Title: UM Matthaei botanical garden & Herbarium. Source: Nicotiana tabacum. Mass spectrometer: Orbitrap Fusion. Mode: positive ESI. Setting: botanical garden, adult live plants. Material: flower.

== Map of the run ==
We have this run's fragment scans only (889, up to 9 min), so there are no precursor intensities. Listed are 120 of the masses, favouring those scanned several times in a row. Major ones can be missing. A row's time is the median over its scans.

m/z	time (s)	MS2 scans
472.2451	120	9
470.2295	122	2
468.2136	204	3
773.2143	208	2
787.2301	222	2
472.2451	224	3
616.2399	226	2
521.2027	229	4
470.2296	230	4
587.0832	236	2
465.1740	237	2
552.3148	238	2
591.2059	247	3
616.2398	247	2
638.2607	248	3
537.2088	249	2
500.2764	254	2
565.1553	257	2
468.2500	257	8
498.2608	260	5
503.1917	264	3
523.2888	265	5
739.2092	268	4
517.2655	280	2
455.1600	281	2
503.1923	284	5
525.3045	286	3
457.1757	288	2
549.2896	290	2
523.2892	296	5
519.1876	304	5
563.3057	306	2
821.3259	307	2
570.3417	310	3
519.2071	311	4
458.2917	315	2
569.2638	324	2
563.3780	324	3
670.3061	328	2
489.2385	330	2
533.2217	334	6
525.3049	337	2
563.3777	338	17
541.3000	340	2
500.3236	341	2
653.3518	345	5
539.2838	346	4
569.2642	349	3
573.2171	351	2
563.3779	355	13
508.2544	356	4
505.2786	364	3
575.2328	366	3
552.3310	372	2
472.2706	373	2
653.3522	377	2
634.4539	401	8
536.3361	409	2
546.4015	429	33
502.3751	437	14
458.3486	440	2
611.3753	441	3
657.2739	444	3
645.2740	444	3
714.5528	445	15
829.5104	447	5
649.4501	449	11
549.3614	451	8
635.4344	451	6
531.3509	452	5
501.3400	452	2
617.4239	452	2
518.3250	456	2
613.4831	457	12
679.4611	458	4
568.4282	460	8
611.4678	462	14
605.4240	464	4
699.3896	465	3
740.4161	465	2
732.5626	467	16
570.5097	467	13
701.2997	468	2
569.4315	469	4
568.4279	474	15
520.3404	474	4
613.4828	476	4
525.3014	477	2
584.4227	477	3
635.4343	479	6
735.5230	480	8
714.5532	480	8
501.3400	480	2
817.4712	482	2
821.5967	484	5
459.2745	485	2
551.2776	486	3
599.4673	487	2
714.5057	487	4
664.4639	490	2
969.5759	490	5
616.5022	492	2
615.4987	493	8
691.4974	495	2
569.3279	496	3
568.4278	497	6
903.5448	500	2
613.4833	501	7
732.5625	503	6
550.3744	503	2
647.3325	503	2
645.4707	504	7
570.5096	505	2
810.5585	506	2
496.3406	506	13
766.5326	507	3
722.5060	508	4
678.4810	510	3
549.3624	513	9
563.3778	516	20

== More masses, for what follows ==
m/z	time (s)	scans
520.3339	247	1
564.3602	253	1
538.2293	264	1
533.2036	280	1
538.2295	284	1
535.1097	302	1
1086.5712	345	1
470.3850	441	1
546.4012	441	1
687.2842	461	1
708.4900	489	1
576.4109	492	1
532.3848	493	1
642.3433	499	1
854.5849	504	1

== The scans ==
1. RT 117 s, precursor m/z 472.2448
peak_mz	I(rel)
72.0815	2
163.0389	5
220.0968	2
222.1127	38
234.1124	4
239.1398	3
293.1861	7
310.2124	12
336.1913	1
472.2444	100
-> Tentatively O=C(C=Cc1ccc(O)c(O)c1)NCCCCNCCCNC(=O)CCc1ccc(O)c(O)c1 or a related isomer (C25H33N3O6, [M+H]+). Estimated probability 0.53.
Possible structures for C25H33N3O6 [M+H]+ (probability): O=C(C=Cc1ccc(O)c(O)c1)NCCCCNCCCNC(=O)CCc1ccc(O)c(O)c1 0.42 | NCCCCN(CCCNC(=O)CCc1ccc(O)c(O)c1)C(=O)C=Cc1ccc(O)c(O)c1 (in silico) 0.03 | none of these 0.55
Peak assignments: m/z 472.2444 C25H34N3O6+ (precursor) | m/z 310.2124 C16H28N3O3+ | m/z 293.1861 C16H25N2O3+ | m/z 239.1398 C12H19N2O3+ | m/z 234.1124 C13H16NO3+ | m/z 222.1127 C12H16NO3+ | m/z 220.0968 C12H14NO3+ | m/z 163.0389 C9H7O3+ | m/z 72.0815 C4H10N+

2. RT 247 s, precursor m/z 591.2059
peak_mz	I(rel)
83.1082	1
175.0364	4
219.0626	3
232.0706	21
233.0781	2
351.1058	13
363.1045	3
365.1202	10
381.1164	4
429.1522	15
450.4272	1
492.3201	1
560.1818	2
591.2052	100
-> Tentatively Citrusin B, COc1cc(C(O)C(CO)Oc2c(OC)cc(C=CCO)cc2OC)ccc1OC1OC(CO)C(O)C(O)C1O or a related isomer (C27H36O13, [M+Na]+). Estimated probability 0.61. Likely class: Lignan glycosides.
Peak assignments: m/z 591.2052 C27H36NaO13+ (precursor) | m/z 429.1522 C21H26NaO8+ | m/z 381.1164 C16H22NaO9+ | m/z 365.1202 C16H22NaO8+ | m/z 363.1045 C16H20NaO8+ | m/z 351.1058 C15H20NaO8+ | m/z 233.0781 C11H14NaO4+ | m/z 232.0706 C11H13NaO4+• | m/z 219.0626 C10H12NaO4+ | m/z 175.0364 C8H8NaO3+

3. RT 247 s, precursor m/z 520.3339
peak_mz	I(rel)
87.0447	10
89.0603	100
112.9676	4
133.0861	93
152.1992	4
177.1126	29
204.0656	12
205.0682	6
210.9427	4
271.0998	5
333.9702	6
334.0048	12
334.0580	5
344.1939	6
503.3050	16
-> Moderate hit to undecaethylene glycol, C(COCCOCCO)OCCOCCOCCOCCOCCOCCOCCOCCO; C22H46O12 as [M+NH4]+. The formula is firmer than the structure.
Peak assignments: m/z 177.1126 C8H17O4+ | m/z 133.0861 C6H13O3+ | m/z 89.0603 C4H9O2+ | m/z 87.0447 C4H7O2+

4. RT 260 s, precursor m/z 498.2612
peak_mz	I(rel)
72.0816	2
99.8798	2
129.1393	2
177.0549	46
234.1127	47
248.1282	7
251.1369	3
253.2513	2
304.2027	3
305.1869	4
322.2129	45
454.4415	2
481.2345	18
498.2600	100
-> Di-feruloyl-spermidine, COc1cc(C=CC(=O)NCCCCNCCCNC(=O)C=Cc2ccc(O)c(OC)c2)ccc1O or a close isomer (C27H35N3O6, [M+H]+). Estimated probability 0.98.
Possible structures for C27H35N3O6 [M+H]+ (probability): Di-feruloyl-spermidine, COc1cc(C=CC(=O)NCCCCNCCCNC(=O)C=Cc2ccc(O)c(OC)c2)ccc1O 0.42 | COc1cc(C=CC(=O)NCCCN(CCCCN)C(=O)C=Cc2ccc(O)c(OC)c2)ccc1O 0.14 | COc1cc(C=CC(=O)NCCCCN(CCCN)C(=O)C=Cc2ccc(O)c(OC)c2)ccc1O 0.10 | none of these 0.34
Peak assignments: m/z 498.2600 C27H36N3O6+ (precursor) | m/z 481.2345 C27H33N2O6+ (loss of NH3) | m/z 322.2129 C17H28N3O3+ | m/z 305.1869 C17H25N2O3+ | m/z 304.2027 C17H26N3O2+ | m/z 248.1282 C14H18NO3+ | m/z 234.1127 C13H16NO3+ | m/z 177.0549 C10H9O3+ | m/z 129.1393 C7H17N2+

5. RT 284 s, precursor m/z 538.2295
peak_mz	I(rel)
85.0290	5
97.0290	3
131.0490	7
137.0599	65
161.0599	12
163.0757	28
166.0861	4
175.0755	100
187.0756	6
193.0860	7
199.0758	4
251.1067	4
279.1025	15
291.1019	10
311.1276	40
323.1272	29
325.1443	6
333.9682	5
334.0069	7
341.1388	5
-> Tentatively COc1cc(C2Oc3c(OC)cc(C=CCO)cc3C2COC2OC(CO)C(O)C(O)C2O)ccc1O or a related isomer (C26H32O11, [M+NH4]+). Estimated probability 0.52. Likely class: 2-arylbenzofuran flavonoids.
Peak assignments: m/z 341.1388 C20H21O5+ | m/z 325.1443 C20H21O4+ | m/z 311.1276 C19H19O4+ | m/z 291.1019 C19H15O3+ | m/z 279.1025 C18H15O3+ | m/z 251.1067 C17H15O2+ | m/z 199.0758 C13H11O2+ | m/z 193.0860 C11H13O3+ | m/z 187.0756 C12H11O2+ | m/z 175.0755 C11H11O2+ | m/z 163.0757 C10H11O2+ | m/z 161.0599 C10H9O2+ | m/z 137.0599 C8H9O2+ | m/z 131.0490 C9H7O+ | m/z 85.0290 C4H5O2+

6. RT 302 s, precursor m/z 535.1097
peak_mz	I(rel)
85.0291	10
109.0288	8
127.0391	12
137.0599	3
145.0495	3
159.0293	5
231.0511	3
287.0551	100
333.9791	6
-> Likely UNII-Y21Y84KXUM, O=C(O)CC(=O)OCC1OC(Oc2c(-c3ccc(O)cc3)oc3cc(O)cc(O)c3c2=O)C(O)C(O)C1O or a close isomer (C24H22O14, [M+H]+). Estimated probability 0.74.
Peak assignments: m/z 287.0551 C15H11O6+ | m/z 159.0293 C6H7O5+ | m/z 127.0391 C6H7O3+ | m/z 109.0288 C6H5O2+ | m/z 85.0291 C4H5O2+

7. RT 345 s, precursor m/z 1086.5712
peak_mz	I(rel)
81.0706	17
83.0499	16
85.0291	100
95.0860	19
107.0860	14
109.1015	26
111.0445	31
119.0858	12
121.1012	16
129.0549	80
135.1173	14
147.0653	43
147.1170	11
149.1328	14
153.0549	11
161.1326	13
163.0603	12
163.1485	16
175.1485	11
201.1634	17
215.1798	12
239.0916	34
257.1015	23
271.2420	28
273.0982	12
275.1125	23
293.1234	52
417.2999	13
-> Tentatively C=CC(C)(CCC=C(C)CCC=C(C)CCC=C(C)COC1OC(COC2OC(C)C(O)C(O)C2O)C(OC2OC(C)C(O)C(O)C2O)C(O)C1O)OC1OC(CO)C(OC2OC(C)C(O)C(O)C2O)C(O)C1O or a related isomer (C50H84O24, [M+NH4]+). Estimated probability 0.51.
Possible structures for C50H84O24 [M+NH4]+ (probability): C=CC(C)(CCC=C(C)CCC=C(C)CCC=C(C)COC1OC(COC2OC(C)C(O)C(O)C2O)C(OC2OC(C)C(O)C(O)C2O)C(O)C1O)OC1OC(CO)C(OC2OC(C)C(O)C(O)C2O)C(O)C1O 0.29 | none of these 0.71
Peak assignments: m/z 417.2999 C26H41O4+ | m/z 293.1234 C12H21O8+ | m/z 275.1125 C12H19O7+ | m/z 273.0982 C12H17O7+ | m/z 271.2420 C20H31+ | m/z 257.1015 C12H17O6+ | m/z 239.0916 C12H15O5+ | m/z 215.1798 C16H23+ | m/z 201.1634 C15H21+ | m/z 175.1485 C13H19+ | m/z 163.1485 C12H19+ | m/z 163.0603 C6H11O5+ | m/z 161.1326 C12H17+ | m/z 153.0549 C8H9O3+ | m/z 149.1328 C11H17+ | m/z 147.1170 C11H15+ | m/z 147.0653 C6H11O4+ | m/z 135.1173 C10H15+ | m/z 129.0549 C6H9O3+ | m/z 121.1012 C9H13+ | m/z 119.0858 C9H11+ | m/z 111.0445 C6H7O2+ | m/z 109.1015 C8H13+ | m/z 107.0860 C8H11+ | m/z 95.0860 C7H11+ | m/z 85.0291 C4H5O2+ | m/z 83.0499 C5H7O+ | m/z 81.0706 C6H9+

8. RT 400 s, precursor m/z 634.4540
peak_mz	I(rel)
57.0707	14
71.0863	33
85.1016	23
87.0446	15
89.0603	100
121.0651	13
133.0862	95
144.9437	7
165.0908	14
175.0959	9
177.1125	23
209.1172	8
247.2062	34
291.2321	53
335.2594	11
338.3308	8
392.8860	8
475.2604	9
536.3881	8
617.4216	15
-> [M+NH4]+, C33H60O10, CCCCCCCCCc1ccc(OCCOCCOCCOCCOCCOCCOCCOCCOCCO)cc1, Nonoxynol-9 [level 2].
Peak assignments: m/z 335.2594 C21H35O3+ | m/z 291.2321 C19H31O2+ | m/z 247.2062 C17H27O+ | m/z 209.1172 C12H17O3+ | m/z 177.1125 C8H17O4+ | m/z 165.0908 C10H13O2+ | m/z 133.0862 C6H13O3+ | m/z 121.0651 C8H9O+ | m/z 89.0603 C4H9O2+ | m/z 87.0446 C4H7O2+ | m/z 85.1016 C6H13+ | m/z 71.0863 C5H11+ | m/z 57.0707 C4H9+

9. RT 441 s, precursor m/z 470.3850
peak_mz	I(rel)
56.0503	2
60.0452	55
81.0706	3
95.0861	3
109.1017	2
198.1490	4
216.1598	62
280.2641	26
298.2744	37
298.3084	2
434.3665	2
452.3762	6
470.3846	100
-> Tentatively the lipid Cer 27:2;O4 (C27H51NO5, [M+H]+). Estimated probability 0.58.
Peak assignments: m/z 470.3846 C27H52NO5+ (precursor) | m/z 452.3762 C27H50NO4+ (loss of H2O) | m/z 298.2744 C18H36NO2+ | m/z 280.2641 C18H34NO+ | m/z 216.1598 C11H22NO3+ | m/z 198.1490 C11H20NO2+ | m/z 95.0861 C7H11+ | m/z 81.0706 C6H9+ | m/z 60.0452 C2H6NO+

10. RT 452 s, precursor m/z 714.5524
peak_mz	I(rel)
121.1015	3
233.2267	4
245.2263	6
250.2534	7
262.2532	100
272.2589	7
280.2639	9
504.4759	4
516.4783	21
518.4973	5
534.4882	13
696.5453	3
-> Tentatively the lipid HexCer 34:2;O3 (C40H75NO9, [M+H]+). Estimated probability 0.63.
Peak assignments: m/z 534.4882 C34H64NO3+ | m/z 516.4783 C34H62NO2+ | m/z 280.2639 C18H34NO+ | m/z 272.2589 C16H34NO2+ | m/z 262.2532 C18H32N+ | m/z 250.2534 C17H32N+ | m/z 245.2263 C18H29+ | m/z 233.2267 C17H29+

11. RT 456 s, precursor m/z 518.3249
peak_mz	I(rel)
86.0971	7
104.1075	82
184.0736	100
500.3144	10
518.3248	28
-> LPC 18:3, C26H48NO7P, [M+H]+; lysophosphatidylcholine by its class-specific fragments.
Peak assignments: m/z 518.3248 C26H49NO7P+ (precursor) | m/z 500.3144 C26H47NO6P+ (loss of H2O) | m/z 184.0736 C5H15NO4P+ | m/z 104.1075 C5H14NO+ | m/z 86.0971 C5H12N+

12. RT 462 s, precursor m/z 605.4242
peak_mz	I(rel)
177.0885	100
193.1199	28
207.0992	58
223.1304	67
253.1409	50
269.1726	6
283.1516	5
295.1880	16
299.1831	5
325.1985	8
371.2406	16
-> Likely Polidocanol, CCCCCCCCCCCCOCCOCCOCCOCCOCCOCCOCCOCCOCCO or a close isomer (C30H62O10, [M+Na]+). Another ion of the same compound would help confirm this. Estimated probability 0.74.
Peak assignments: m/z 371.2406 C18H36NaO6+ | m/z 299.1831 C14H28NaO5+ | m/z 269.1726 C13H26NaO4+

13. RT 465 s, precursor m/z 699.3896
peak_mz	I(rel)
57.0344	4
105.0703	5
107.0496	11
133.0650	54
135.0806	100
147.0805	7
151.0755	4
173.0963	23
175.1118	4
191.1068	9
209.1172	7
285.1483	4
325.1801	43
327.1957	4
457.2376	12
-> Tentatively CCCCOCC(O)COc1ccc(C(C)(C)c2ccc(OCC(O)COc3ccc(C(C)(C)c4ccc(OCC5CO5)cc4)cc3)cc2)cc1 or a related isomer (C43H54O8, [M+H]+). Estimated probability 0.52. Likely class: Benzene and substituted derivatives.
Possible structures for C43H54O8 [M+H]+ (probability): CCCCOCC(O)COc1ccc(C(C)(C)c2ccc(OCC(O)COc3ccc(C(C)(C)c4ccc(OCC5CO5)cc4)cc3)cc2)cc1 0.40 | CC(C)COCC(O)COc1ccc(C(C)(C)c2ccc(OCC(O)COc3ccc(C(C)(C)c4ccc(OCC5CO5)cc4)cc3)cc2)cc1 0.12 | none of these 0.48
Peak assignments: m/z 457.2376 C30H33O4+ | m/z 327.1957 C21H27O3+ | m/z 325.1801 C21H25O3+ | m/z 209.1172 C12H17O3+ | m/z 191.1068 C12H15O2+ | m/z 173.0963 C12H13O+ | m/z 151.0755 C9H11O2+ | m/z 147.0805 C10H11O+ | m/z 135.0806 C9H11O+ | m/z 133.0650 C9H9O+ | m/z 107.0496 C7H7O+ | m/z 105.0703 C8H9+

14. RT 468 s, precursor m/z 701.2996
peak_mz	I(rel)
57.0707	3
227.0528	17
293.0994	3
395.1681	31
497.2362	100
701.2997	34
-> O-acyl sugar AS14, CCCC(C)C(=O)OC1C(COC(C)=O)OC(OC2(CO)OC(CO)C(OC(C)=O)C2O)C(OC(=O)C(C)C)C1OC(=O)C(C)CC or a close isomer (C31H50O16, [M+Na]+). Estimated probability 0.97. Likely class: Saccharolipids.
Possible structures for C31H50O16 [M+Na]+ (probability): O-acyl sugar AS14, CCCC(C)C(=O)OC1C(COC(C)=O)OC(OC2(CO)OC(CO)C(OC(C)=O)C2O)C(OC(=O)C(C)C)C1OC(=O)C(C)CC 0.37 | CCC(C)C(=O)OC1C(COC(C)=O)OC(OC2(CO)OC(COC(C)=O)C(O)C2O)C(OC(=O)C(C)CC)C1OC(=O)C(C)CC (in silico) 0.03 | none of these 0.60
Peak assignments: m/z 701.2997 C31H50NaO16+ (precursor) | m/z 497.2362 C23H38NaO10+ | m/z 395.1681 C18H28NaO8+ | m/z 227.0528 C8H12NaO6+

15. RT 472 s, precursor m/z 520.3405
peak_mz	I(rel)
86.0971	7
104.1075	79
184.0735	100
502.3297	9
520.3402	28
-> lysophosphatidylcholine; LPC 18:2; C26H50NO7P; [M+H]+. The chain is known only by its carbons and double bonds.
Peak assignments: m/z 520.3402 C26H51NO7P+ (precursor) | m/z 502.3297 C26H49NO6P+ (loss of H2O) | m/z 184.0735 C5H15NO4P+ | m/z 104.1075 C5H14NO+ | m/z 86.0971 C5H12N+

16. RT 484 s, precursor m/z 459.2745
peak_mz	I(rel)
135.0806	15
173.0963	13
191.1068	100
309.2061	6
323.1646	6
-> Likely CCCCOCCOCC(O)COc1ccc(C(C)(C)c2ccc(OCC3CO3)cc2)cc1 (C27H38O6, [M+H]+). Estimated probability 0.71. Likely class: Benzene and substituted derivatives.
Possible structures for C27H38O6 [M+H]+ (probability): CCCCOCCOCC(O)COc1ccc(C(C)(C)c2ccc(OCC3CO3)cc2)cc1 0.71 | none of these 0.29
Peak assignments: m/z 309.2061 C18H29O4+ | m/z 191.1068 C12H15O2+ | m/z 173.0963 C12H13O+ | m/z 135.0806 C9H11O+

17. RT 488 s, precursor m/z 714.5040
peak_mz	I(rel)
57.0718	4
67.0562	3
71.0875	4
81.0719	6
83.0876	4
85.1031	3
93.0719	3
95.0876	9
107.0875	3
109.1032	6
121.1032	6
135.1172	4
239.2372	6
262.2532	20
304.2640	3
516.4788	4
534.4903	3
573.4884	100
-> Level 3: PE 34:3 | C39H72NO8P | [M+H]+.
Peak assignments: m/z 573.4884 C37H65O4+ | m/z 262.2532 C18H32N+ | m/z 239.2372 C16H31O+

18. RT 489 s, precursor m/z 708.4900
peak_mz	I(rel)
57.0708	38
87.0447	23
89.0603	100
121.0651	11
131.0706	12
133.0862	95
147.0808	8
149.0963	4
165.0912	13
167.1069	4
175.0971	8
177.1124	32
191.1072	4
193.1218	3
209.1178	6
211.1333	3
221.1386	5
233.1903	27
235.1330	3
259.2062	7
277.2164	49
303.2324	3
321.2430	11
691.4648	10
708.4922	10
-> [M+NH4]+ of C36H66O12; best candidate, uncertain: Octoxynol-11, CC(C)(C)CC(C)(C)c1ccc(OCCOCCOCCOCCOCCOCCOCCOCCOCCOCCOCCO)cc1. Estimated probability 0.64.
Possible structures for C36H66O12 [M+NH4]+ (probability): Octoxynol-11, CC(C)(C)CC(C)(C)c1ccc(OCCOCCOCCOCCOCCOCCOCCOCCOCCOCCOCCO)cc1 0.64 | CCCCCCCCc1ccc(OCCOCCOCCOCCOCCOCCOCCOCCOCCOCCOCCO)cc1 0.03 | none of these 0.33
Peak assignments: m/z 708.4922 C36H70NO12+ (precursor) | m/z 691.4648 C36H67O12+ (loss of NH3) | m/z 321.2430 C20H33O3+ | m/z 277.2164 C18H29O2+ | m/z 259.2062 C18H27O+ | m/z 233.1903 C16H25O+ | m/z 221.1386 C10H21O5+ | m/z 209.1178 C12H17O3+ | m/z 177.1124 C8H17O4+ | m/z 175.0971 C8H15O4+ | m/z 165.0912 C10H13O2+ | m/z 147.0808 C10H11O+ | m/z 133.0862 C6H13O3+ | m/z 131.0706 C6H11O3+ | m/z 121.0651 C8H9O+ | m/z 89.0603 C4H9O2+ | m/z 87.0447 C4H7O2+ | m/z 57.0708 C4H9+

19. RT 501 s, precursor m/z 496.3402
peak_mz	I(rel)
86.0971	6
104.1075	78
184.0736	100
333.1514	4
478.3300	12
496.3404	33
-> LPC 16:0, C24H50NO7P, [M+H]+; lysophosphatidylcholine by its class-specific fragments. Branching and the place of the chain on the backbone are not determined.
Peak assignments: m/z 496.3404 C24H51NO7P+ (precursor) | m/z 478.3300 C24H49NO6P+ (loss of H2O) | m/z 184.0736 C5H15NO4P+ | m/z 104.1075 C5H14NO+ | m/z 86.0971 C5H12N+

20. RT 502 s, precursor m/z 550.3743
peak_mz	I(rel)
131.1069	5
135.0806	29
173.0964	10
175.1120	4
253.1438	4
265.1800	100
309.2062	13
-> [M+NH4]+ of C31H48O7; best candidate, uncertain: CCCCOCCOCC(O)COc1ccc(C(C)(C)c2ccc(OCC(O)COCCCC)cc2)cc1. Estimated probability 0.65.
Possible structures for C31H48O7 [M+NH4]+ (probability): CCCCOCCOCC(O)COc1ccc(C(C)(C)c2ccc(OCC(O)COCCCC)cc2)cc1 0.65 | CC(C)COCCOCC(O)COc1ccc(C(C)(C)c2ccc(OCC(O)COCC(C)C)cc2)cc1 (in silico) 0.03 | none of these 0.32
Peak assignments: m/z 309.2062 C18H29O4+ | m/z 265.1800 C16H25O3+ | m/z 253.1438 C14H21O4+ | m/z 175.1120 C12H15O+ | m/z 173.0964 C12H13O+ | m/z 135.0806 C9H11O+ | m/z 131.1069 C7H15O2+

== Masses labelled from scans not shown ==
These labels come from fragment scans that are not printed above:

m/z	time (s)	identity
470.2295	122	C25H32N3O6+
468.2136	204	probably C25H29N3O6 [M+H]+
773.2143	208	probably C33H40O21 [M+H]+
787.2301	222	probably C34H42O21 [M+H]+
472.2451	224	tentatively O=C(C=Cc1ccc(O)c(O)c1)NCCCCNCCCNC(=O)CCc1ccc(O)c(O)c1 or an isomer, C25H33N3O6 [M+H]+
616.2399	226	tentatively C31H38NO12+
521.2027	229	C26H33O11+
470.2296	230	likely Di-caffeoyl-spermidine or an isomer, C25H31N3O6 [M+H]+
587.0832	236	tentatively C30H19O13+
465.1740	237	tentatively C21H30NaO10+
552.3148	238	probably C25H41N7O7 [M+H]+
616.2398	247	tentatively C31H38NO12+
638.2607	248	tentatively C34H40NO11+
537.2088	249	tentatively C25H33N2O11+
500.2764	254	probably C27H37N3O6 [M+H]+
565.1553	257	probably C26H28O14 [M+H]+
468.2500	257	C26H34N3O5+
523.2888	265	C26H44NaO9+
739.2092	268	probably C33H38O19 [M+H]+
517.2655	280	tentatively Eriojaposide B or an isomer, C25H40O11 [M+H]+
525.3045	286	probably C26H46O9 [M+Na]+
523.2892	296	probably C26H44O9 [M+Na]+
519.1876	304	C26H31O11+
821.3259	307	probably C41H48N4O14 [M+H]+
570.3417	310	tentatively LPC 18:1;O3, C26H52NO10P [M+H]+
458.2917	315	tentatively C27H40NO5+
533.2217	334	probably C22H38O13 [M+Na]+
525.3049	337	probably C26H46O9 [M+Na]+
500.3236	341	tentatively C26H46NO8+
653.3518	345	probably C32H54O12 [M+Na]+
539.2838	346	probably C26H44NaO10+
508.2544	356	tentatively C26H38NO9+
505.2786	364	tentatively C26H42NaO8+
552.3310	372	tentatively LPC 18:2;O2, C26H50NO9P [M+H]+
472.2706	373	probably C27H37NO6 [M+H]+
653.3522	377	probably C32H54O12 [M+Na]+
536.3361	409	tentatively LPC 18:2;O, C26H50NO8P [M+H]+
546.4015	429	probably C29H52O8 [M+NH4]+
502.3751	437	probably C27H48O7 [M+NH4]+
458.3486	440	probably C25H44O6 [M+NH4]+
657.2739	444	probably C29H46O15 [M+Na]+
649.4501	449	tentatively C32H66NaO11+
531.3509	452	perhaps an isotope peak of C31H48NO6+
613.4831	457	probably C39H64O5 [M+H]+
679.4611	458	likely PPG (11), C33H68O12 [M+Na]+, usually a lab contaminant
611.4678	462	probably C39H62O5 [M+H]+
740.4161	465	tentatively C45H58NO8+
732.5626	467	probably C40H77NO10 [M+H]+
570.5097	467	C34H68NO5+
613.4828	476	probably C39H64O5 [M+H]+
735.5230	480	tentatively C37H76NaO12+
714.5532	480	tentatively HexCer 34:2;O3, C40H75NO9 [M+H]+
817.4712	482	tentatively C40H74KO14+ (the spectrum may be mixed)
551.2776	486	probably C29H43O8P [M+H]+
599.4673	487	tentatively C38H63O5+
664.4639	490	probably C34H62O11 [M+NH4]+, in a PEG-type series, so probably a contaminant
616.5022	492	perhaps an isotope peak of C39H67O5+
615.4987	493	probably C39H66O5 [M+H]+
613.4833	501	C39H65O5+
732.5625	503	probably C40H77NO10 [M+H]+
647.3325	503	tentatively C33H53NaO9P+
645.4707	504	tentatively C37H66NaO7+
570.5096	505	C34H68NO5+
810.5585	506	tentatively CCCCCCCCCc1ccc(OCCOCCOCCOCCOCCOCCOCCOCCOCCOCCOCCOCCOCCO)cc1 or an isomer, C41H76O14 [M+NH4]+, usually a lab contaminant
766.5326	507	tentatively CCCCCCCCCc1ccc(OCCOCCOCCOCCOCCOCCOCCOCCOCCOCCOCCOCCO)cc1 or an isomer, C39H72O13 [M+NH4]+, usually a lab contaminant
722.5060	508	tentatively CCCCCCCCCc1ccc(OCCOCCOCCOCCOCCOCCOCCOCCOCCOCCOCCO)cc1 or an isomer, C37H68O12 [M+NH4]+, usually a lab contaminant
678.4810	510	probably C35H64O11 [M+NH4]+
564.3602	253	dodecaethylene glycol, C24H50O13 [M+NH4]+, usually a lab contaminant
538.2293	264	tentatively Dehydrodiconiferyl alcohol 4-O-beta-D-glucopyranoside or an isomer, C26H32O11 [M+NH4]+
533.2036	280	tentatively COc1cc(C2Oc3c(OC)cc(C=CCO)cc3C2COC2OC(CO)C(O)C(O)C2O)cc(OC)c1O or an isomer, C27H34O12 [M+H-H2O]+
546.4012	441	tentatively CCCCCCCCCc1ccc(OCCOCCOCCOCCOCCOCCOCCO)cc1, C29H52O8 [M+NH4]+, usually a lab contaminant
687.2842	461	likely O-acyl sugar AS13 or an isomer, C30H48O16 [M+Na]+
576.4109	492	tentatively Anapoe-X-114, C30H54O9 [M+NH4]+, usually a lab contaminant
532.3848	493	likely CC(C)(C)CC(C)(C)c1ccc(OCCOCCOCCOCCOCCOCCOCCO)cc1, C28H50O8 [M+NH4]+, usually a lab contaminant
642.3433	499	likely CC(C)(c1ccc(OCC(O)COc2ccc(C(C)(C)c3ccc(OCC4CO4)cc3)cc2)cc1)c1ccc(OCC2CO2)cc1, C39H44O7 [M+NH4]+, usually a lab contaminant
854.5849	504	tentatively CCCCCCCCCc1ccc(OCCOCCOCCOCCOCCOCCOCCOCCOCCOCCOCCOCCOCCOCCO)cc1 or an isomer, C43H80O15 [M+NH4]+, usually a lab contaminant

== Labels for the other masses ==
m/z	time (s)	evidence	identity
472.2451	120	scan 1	tentatively O=C(C=Cc1ccc(O)c(O)c1)NCCCCNCCCNC(=O)CCc1ccc(O)c(O)c1 or an isomer, C25H33N3O6 [M+H]+
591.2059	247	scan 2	tentatively Citrusin B or an isomer, C27H36O13 [M+Na]+
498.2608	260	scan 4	Di-feruloyl-spermidine or an isomer, C27H35N3O6 [M+H]+
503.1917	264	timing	probably [M+H-H2O]+ of the molecule that gives 538.2293 (C26H32O11)
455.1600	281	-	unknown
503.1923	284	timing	probably [M+H-H2O]+ of the molecule that gives 538.2295 (C26H32O11)
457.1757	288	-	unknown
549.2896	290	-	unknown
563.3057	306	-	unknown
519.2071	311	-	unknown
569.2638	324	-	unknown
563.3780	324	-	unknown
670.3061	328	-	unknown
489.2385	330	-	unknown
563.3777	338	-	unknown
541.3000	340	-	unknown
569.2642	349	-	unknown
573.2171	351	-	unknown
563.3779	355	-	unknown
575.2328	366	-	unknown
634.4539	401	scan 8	putatively Nonoxynol-9, C33H60O10 [M+NH4]+, usually a lab contaminant
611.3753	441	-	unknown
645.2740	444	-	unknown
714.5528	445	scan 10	tentatively HexCer 34:2;O3, C40H75NO9 [M+H]+
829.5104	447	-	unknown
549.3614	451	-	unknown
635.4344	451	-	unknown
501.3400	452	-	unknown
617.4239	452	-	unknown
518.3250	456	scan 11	LPC 18:3, C26H48NO7P [M+H]+
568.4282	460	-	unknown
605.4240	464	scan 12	likely Polidocanol or an isomer, C30H62O10 [M+Na]+, usually a lab contaminant
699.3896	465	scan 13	tentatively CCCCOCC(O)COc1ccc(C(C)(C)c2ccc(OCC(O)COc3ccc(C(C)(C)c4ccc(OCC5CO5)cc4)cc3)cc2)cc1 or an isomer, C43H54O8 [M+H]+
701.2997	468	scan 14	O-acyl sugar AS14 or an isomer, C31H50O16 [M+Na]+
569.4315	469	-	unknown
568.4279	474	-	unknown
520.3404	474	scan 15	LPC 18:2, C26H50NO7P [M+H]+
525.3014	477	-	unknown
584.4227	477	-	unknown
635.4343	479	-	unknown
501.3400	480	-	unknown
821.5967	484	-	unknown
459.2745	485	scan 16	likely CCCCOCCOCC(O)COc1ccc(C(C)(C)c2ccc(OCC3CO3)cc2)cc1, C27H38O6 [M+H]+, usually a lab contaminant
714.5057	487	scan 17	PE 34:3, C39H72NO8P [M+H]+
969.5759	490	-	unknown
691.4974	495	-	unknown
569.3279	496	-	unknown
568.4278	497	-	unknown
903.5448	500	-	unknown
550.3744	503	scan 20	tentatively CCCCOCCOCC(O)COc1ccc(C(C)(C)c2ccc(OCC(O)COCCCC)cc2)cc1, C31H48O7 [M+NH4]+, usually a lab contaminant
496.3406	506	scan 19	LPC 16:0, C24H50NO7P [M+H]+
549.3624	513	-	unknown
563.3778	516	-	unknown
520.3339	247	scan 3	tentatively undecaethylene glycol or an isomer, C22H46O12 [M+NH4]+, usually a lab contaminant
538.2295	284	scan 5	tentatively COc1cc(C2Oc3c(OC)cc(C=CCO)cc3C2COC2OC(CO)C(O)C(O)C2O)ccc1O or an isomer, C26H32O11 [M+NH4]+
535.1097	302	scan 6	likely UNII-Y21Y84KXUM or an isomer, C24H22O14 [M+H]+
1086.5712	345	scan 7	tentatively C=CC(C)(CCC=C(C)CCC=C(C)CCC=C(C)COC1OC(COC2OC(C)C(O)C(O)C2O)C(OC2OC(C)C(O)C(O)C2O)C(O)C1O)OC1OC(CO)C(OC2OC(C)C(O)C(O)C2O)C(O)C1O or an isomer, C50H84O24 [M+NH4]+
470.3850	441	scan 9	tentatively Cer 27:2;O4, C27H51NO5 [M+H]+
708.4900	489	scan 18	tentatively Octoxynol-11, C36H66O12 [M+NH4]+, usually a lab contaminant

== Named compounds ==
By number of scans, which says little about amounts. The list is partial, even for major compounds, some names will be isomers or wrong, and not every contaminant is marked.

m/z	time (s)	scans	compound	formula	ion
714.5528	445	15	tentatively HexCer 34:2;O3	C40H75NO9	[M+H]+
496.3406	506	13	LPC 16:0	C24H50NO7P	[M+H]+
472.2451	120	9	tentatively O=C(C=Cc1ccc(O)c(O)c1)NCCCCNCCCNC(=O)CCc1ccc(O)c(O)c1 or an isomer	C25H33N3O6	[M+H]+
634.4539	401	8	putatively Nonoxynol-9, usually a lab contaminant	C33H60O10	[M+NH4]+
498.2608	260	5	Di-feruloyl-spermidine or an isomer	C27H35N3O6	[M+H]+
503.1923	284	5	tentatively COc1cc(C2Oc3c(OC)cc(C=CCO)cc3C2COC2OC(CO)C(O)C(O)C2O)ccc1O or an isomer	C26H32O11	probably [M+H-H2O]+
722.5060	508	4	tentatively CCCCCCCCCc1ccc(OCCOCCOCCOCCOCCOCCOCCOCCOCCOCCOCCO)cc1 or an isomer, usually a lab contaminant	C37H68O12	[M+NH4]+
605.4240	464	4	likely Polidocanol or an isomer, usually a lab contaminant	C30H62O10	[M+Na]+
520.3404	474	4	LPC 18:2	C26H50NO7P	[M+H]+
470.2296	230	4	likely Di-caffeoyl-spermidine or an isomer	C25H31N3O6	[M+H]+
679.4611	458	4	likely PPG (11), usually a lab contaminant	C33H68O12	[M+Na]+
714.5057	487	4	PE 34:3	C39H72NO8P	[M+H]+
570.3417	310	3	tentatively LPC 18:1;O3	C26H52NO10P	[M+H]+
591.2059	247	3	tentatively Citrusin B or an isomer	C27H36O13	[M+Na]+
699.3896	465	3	tentatively CCCCOCC(O)COc1ccc(C(C)(C)c2ccc(OCC(O)COc3ccc(C(C)(C)c4ccc(OCC5CO5)cc4)cc3)cc2)cc1 or an isomer	C43H54O8	[M+H]+
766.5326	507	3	tentatively CCCCCCCCCc1ccc(OCCOCCOCCOCCOCCOCCOCCOCCOCCOCCOCCOCCO)cc1 or an isomer, usually a lab contaminant	C39H72O13	[M+NH4]+
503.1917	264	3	tentatively Dehydrodiconiferyl alcohol 4-O-beta-D-glucopyranoside or an isomer	C26H32O11	probably [M+H-H2O]+
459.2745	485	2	likely CCCCOCCOCC(O)COc1ccc(C(C)(C)c2ccc(OCC3CO3)cc2)cc1, usually a lab contaminant	C27H38O6	[M+H]+
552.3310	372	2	tentatively LPC 18:2;O2	C26H50NO9P	[M+H]+
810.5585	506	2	tentatively CCCCCCCCCc1ccc(OCCOCCOCCOCCOCCOCCOCCOCCOCCOCCOCCOCCOCCO)cc1 or an isomer, usually a lab contaminant	C41H76O14	[M+NH4]+
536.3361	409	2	tentatively LPC 18:2;O	C26H50NO8P	[M+H]+
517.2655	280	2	tentatively Eriojaposide B or an isomer	C25H40O11	[M+H]+
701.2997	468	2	O-acyl sugar AS14 or an isomer	C31H50O16	[M+Na]+
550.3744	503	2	tentatively CCCCOCCOCC(O)COc1ccc(C(C)(C)c2ccc(OCC(O)COCCCC)cc2)cc1, usually a lab contaminant	C31H48O7	[M+NH4]+
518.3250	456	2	LPC 18:3	C26H48NO7P	[M+H]+
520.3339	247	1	tentatively undecaethylene glycol or an isomer, usually a lab contaminant	C22H46O12	[M+NH4]+
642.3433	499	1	likely CC(C)(c1ccc(OCC(O)COc2ccc(C(C)(C)c3ccc(OCC4CO4)cc3)cc2)cc1)c1ccc(OCC2CO2)cc1, usually a lab contaminant	C39H44O7	[M+NH4]+
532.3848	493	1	likely CC(C)(C)CC(C)(C)c1ccc(OCCOCCOCCOCCOCCOCCOCCO)cc1, usually a lab contaminant	C28H50O8	[M+NH4]+
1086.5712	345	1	tentatively C=CC(C)(CCC=C(C)CCC=C(C)CCC=C(C)COC1OC(COC2OC(C)C(O)C(O)C2O)C(OC2OC(C)C(O)C(O)C2O)C(O)C1O)OC1OC(CO)C(OC2OC(C)C(O)C(O)C2O)C(O)C1O or an isomer	C50H84O24	[M+NH4]+
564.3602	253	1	dodecaethylene glycol, usually a lab contaminant	C24H50O13	[M+NH4]+
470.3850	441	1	tentatively Cer 27:2;O4	C27H51NO5	[M+H]+
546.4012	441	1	tentatively CCCCCCCCCc1ccc(OCCOCCOCCOCCOCCOCCOCCO)cc1, usually a lab contaminant	C29H52O8	[M+NH4]+
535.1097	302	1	likely UNII-Y21Y84KXUM or an isomer	C24H22O14	[M+H]+
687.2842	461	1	likely O-acyl sugar AS13 or an isomer	C30H48O16	[M+Na]+
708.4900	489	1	tentatively Octoxynol-11, usually a lab contaminant	C36H66O12	[M+NH4]+
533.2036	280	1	tentatively COc1cc(C2Oc3c(OC)cc(C=CCO)cc3C2COC2OC(CO)C(O)C(O)C2O)cc(OC)c1O or an isomer	C27H34O12	[M+H-H2O]+
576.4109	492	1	tentatively Anapoe-X-114, usually a lab contaminant	C30H54O9	[M+NH4]+
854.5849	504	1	tentatively CCCCCCCCCc1ccc(OCCOCCOCCOCCOCCOCCOCCOCCOCCOCCOCCOCCOCCOCCO)cc1 or an isomer, usually a lab contaminant	C43H80O15	[M+NH4]+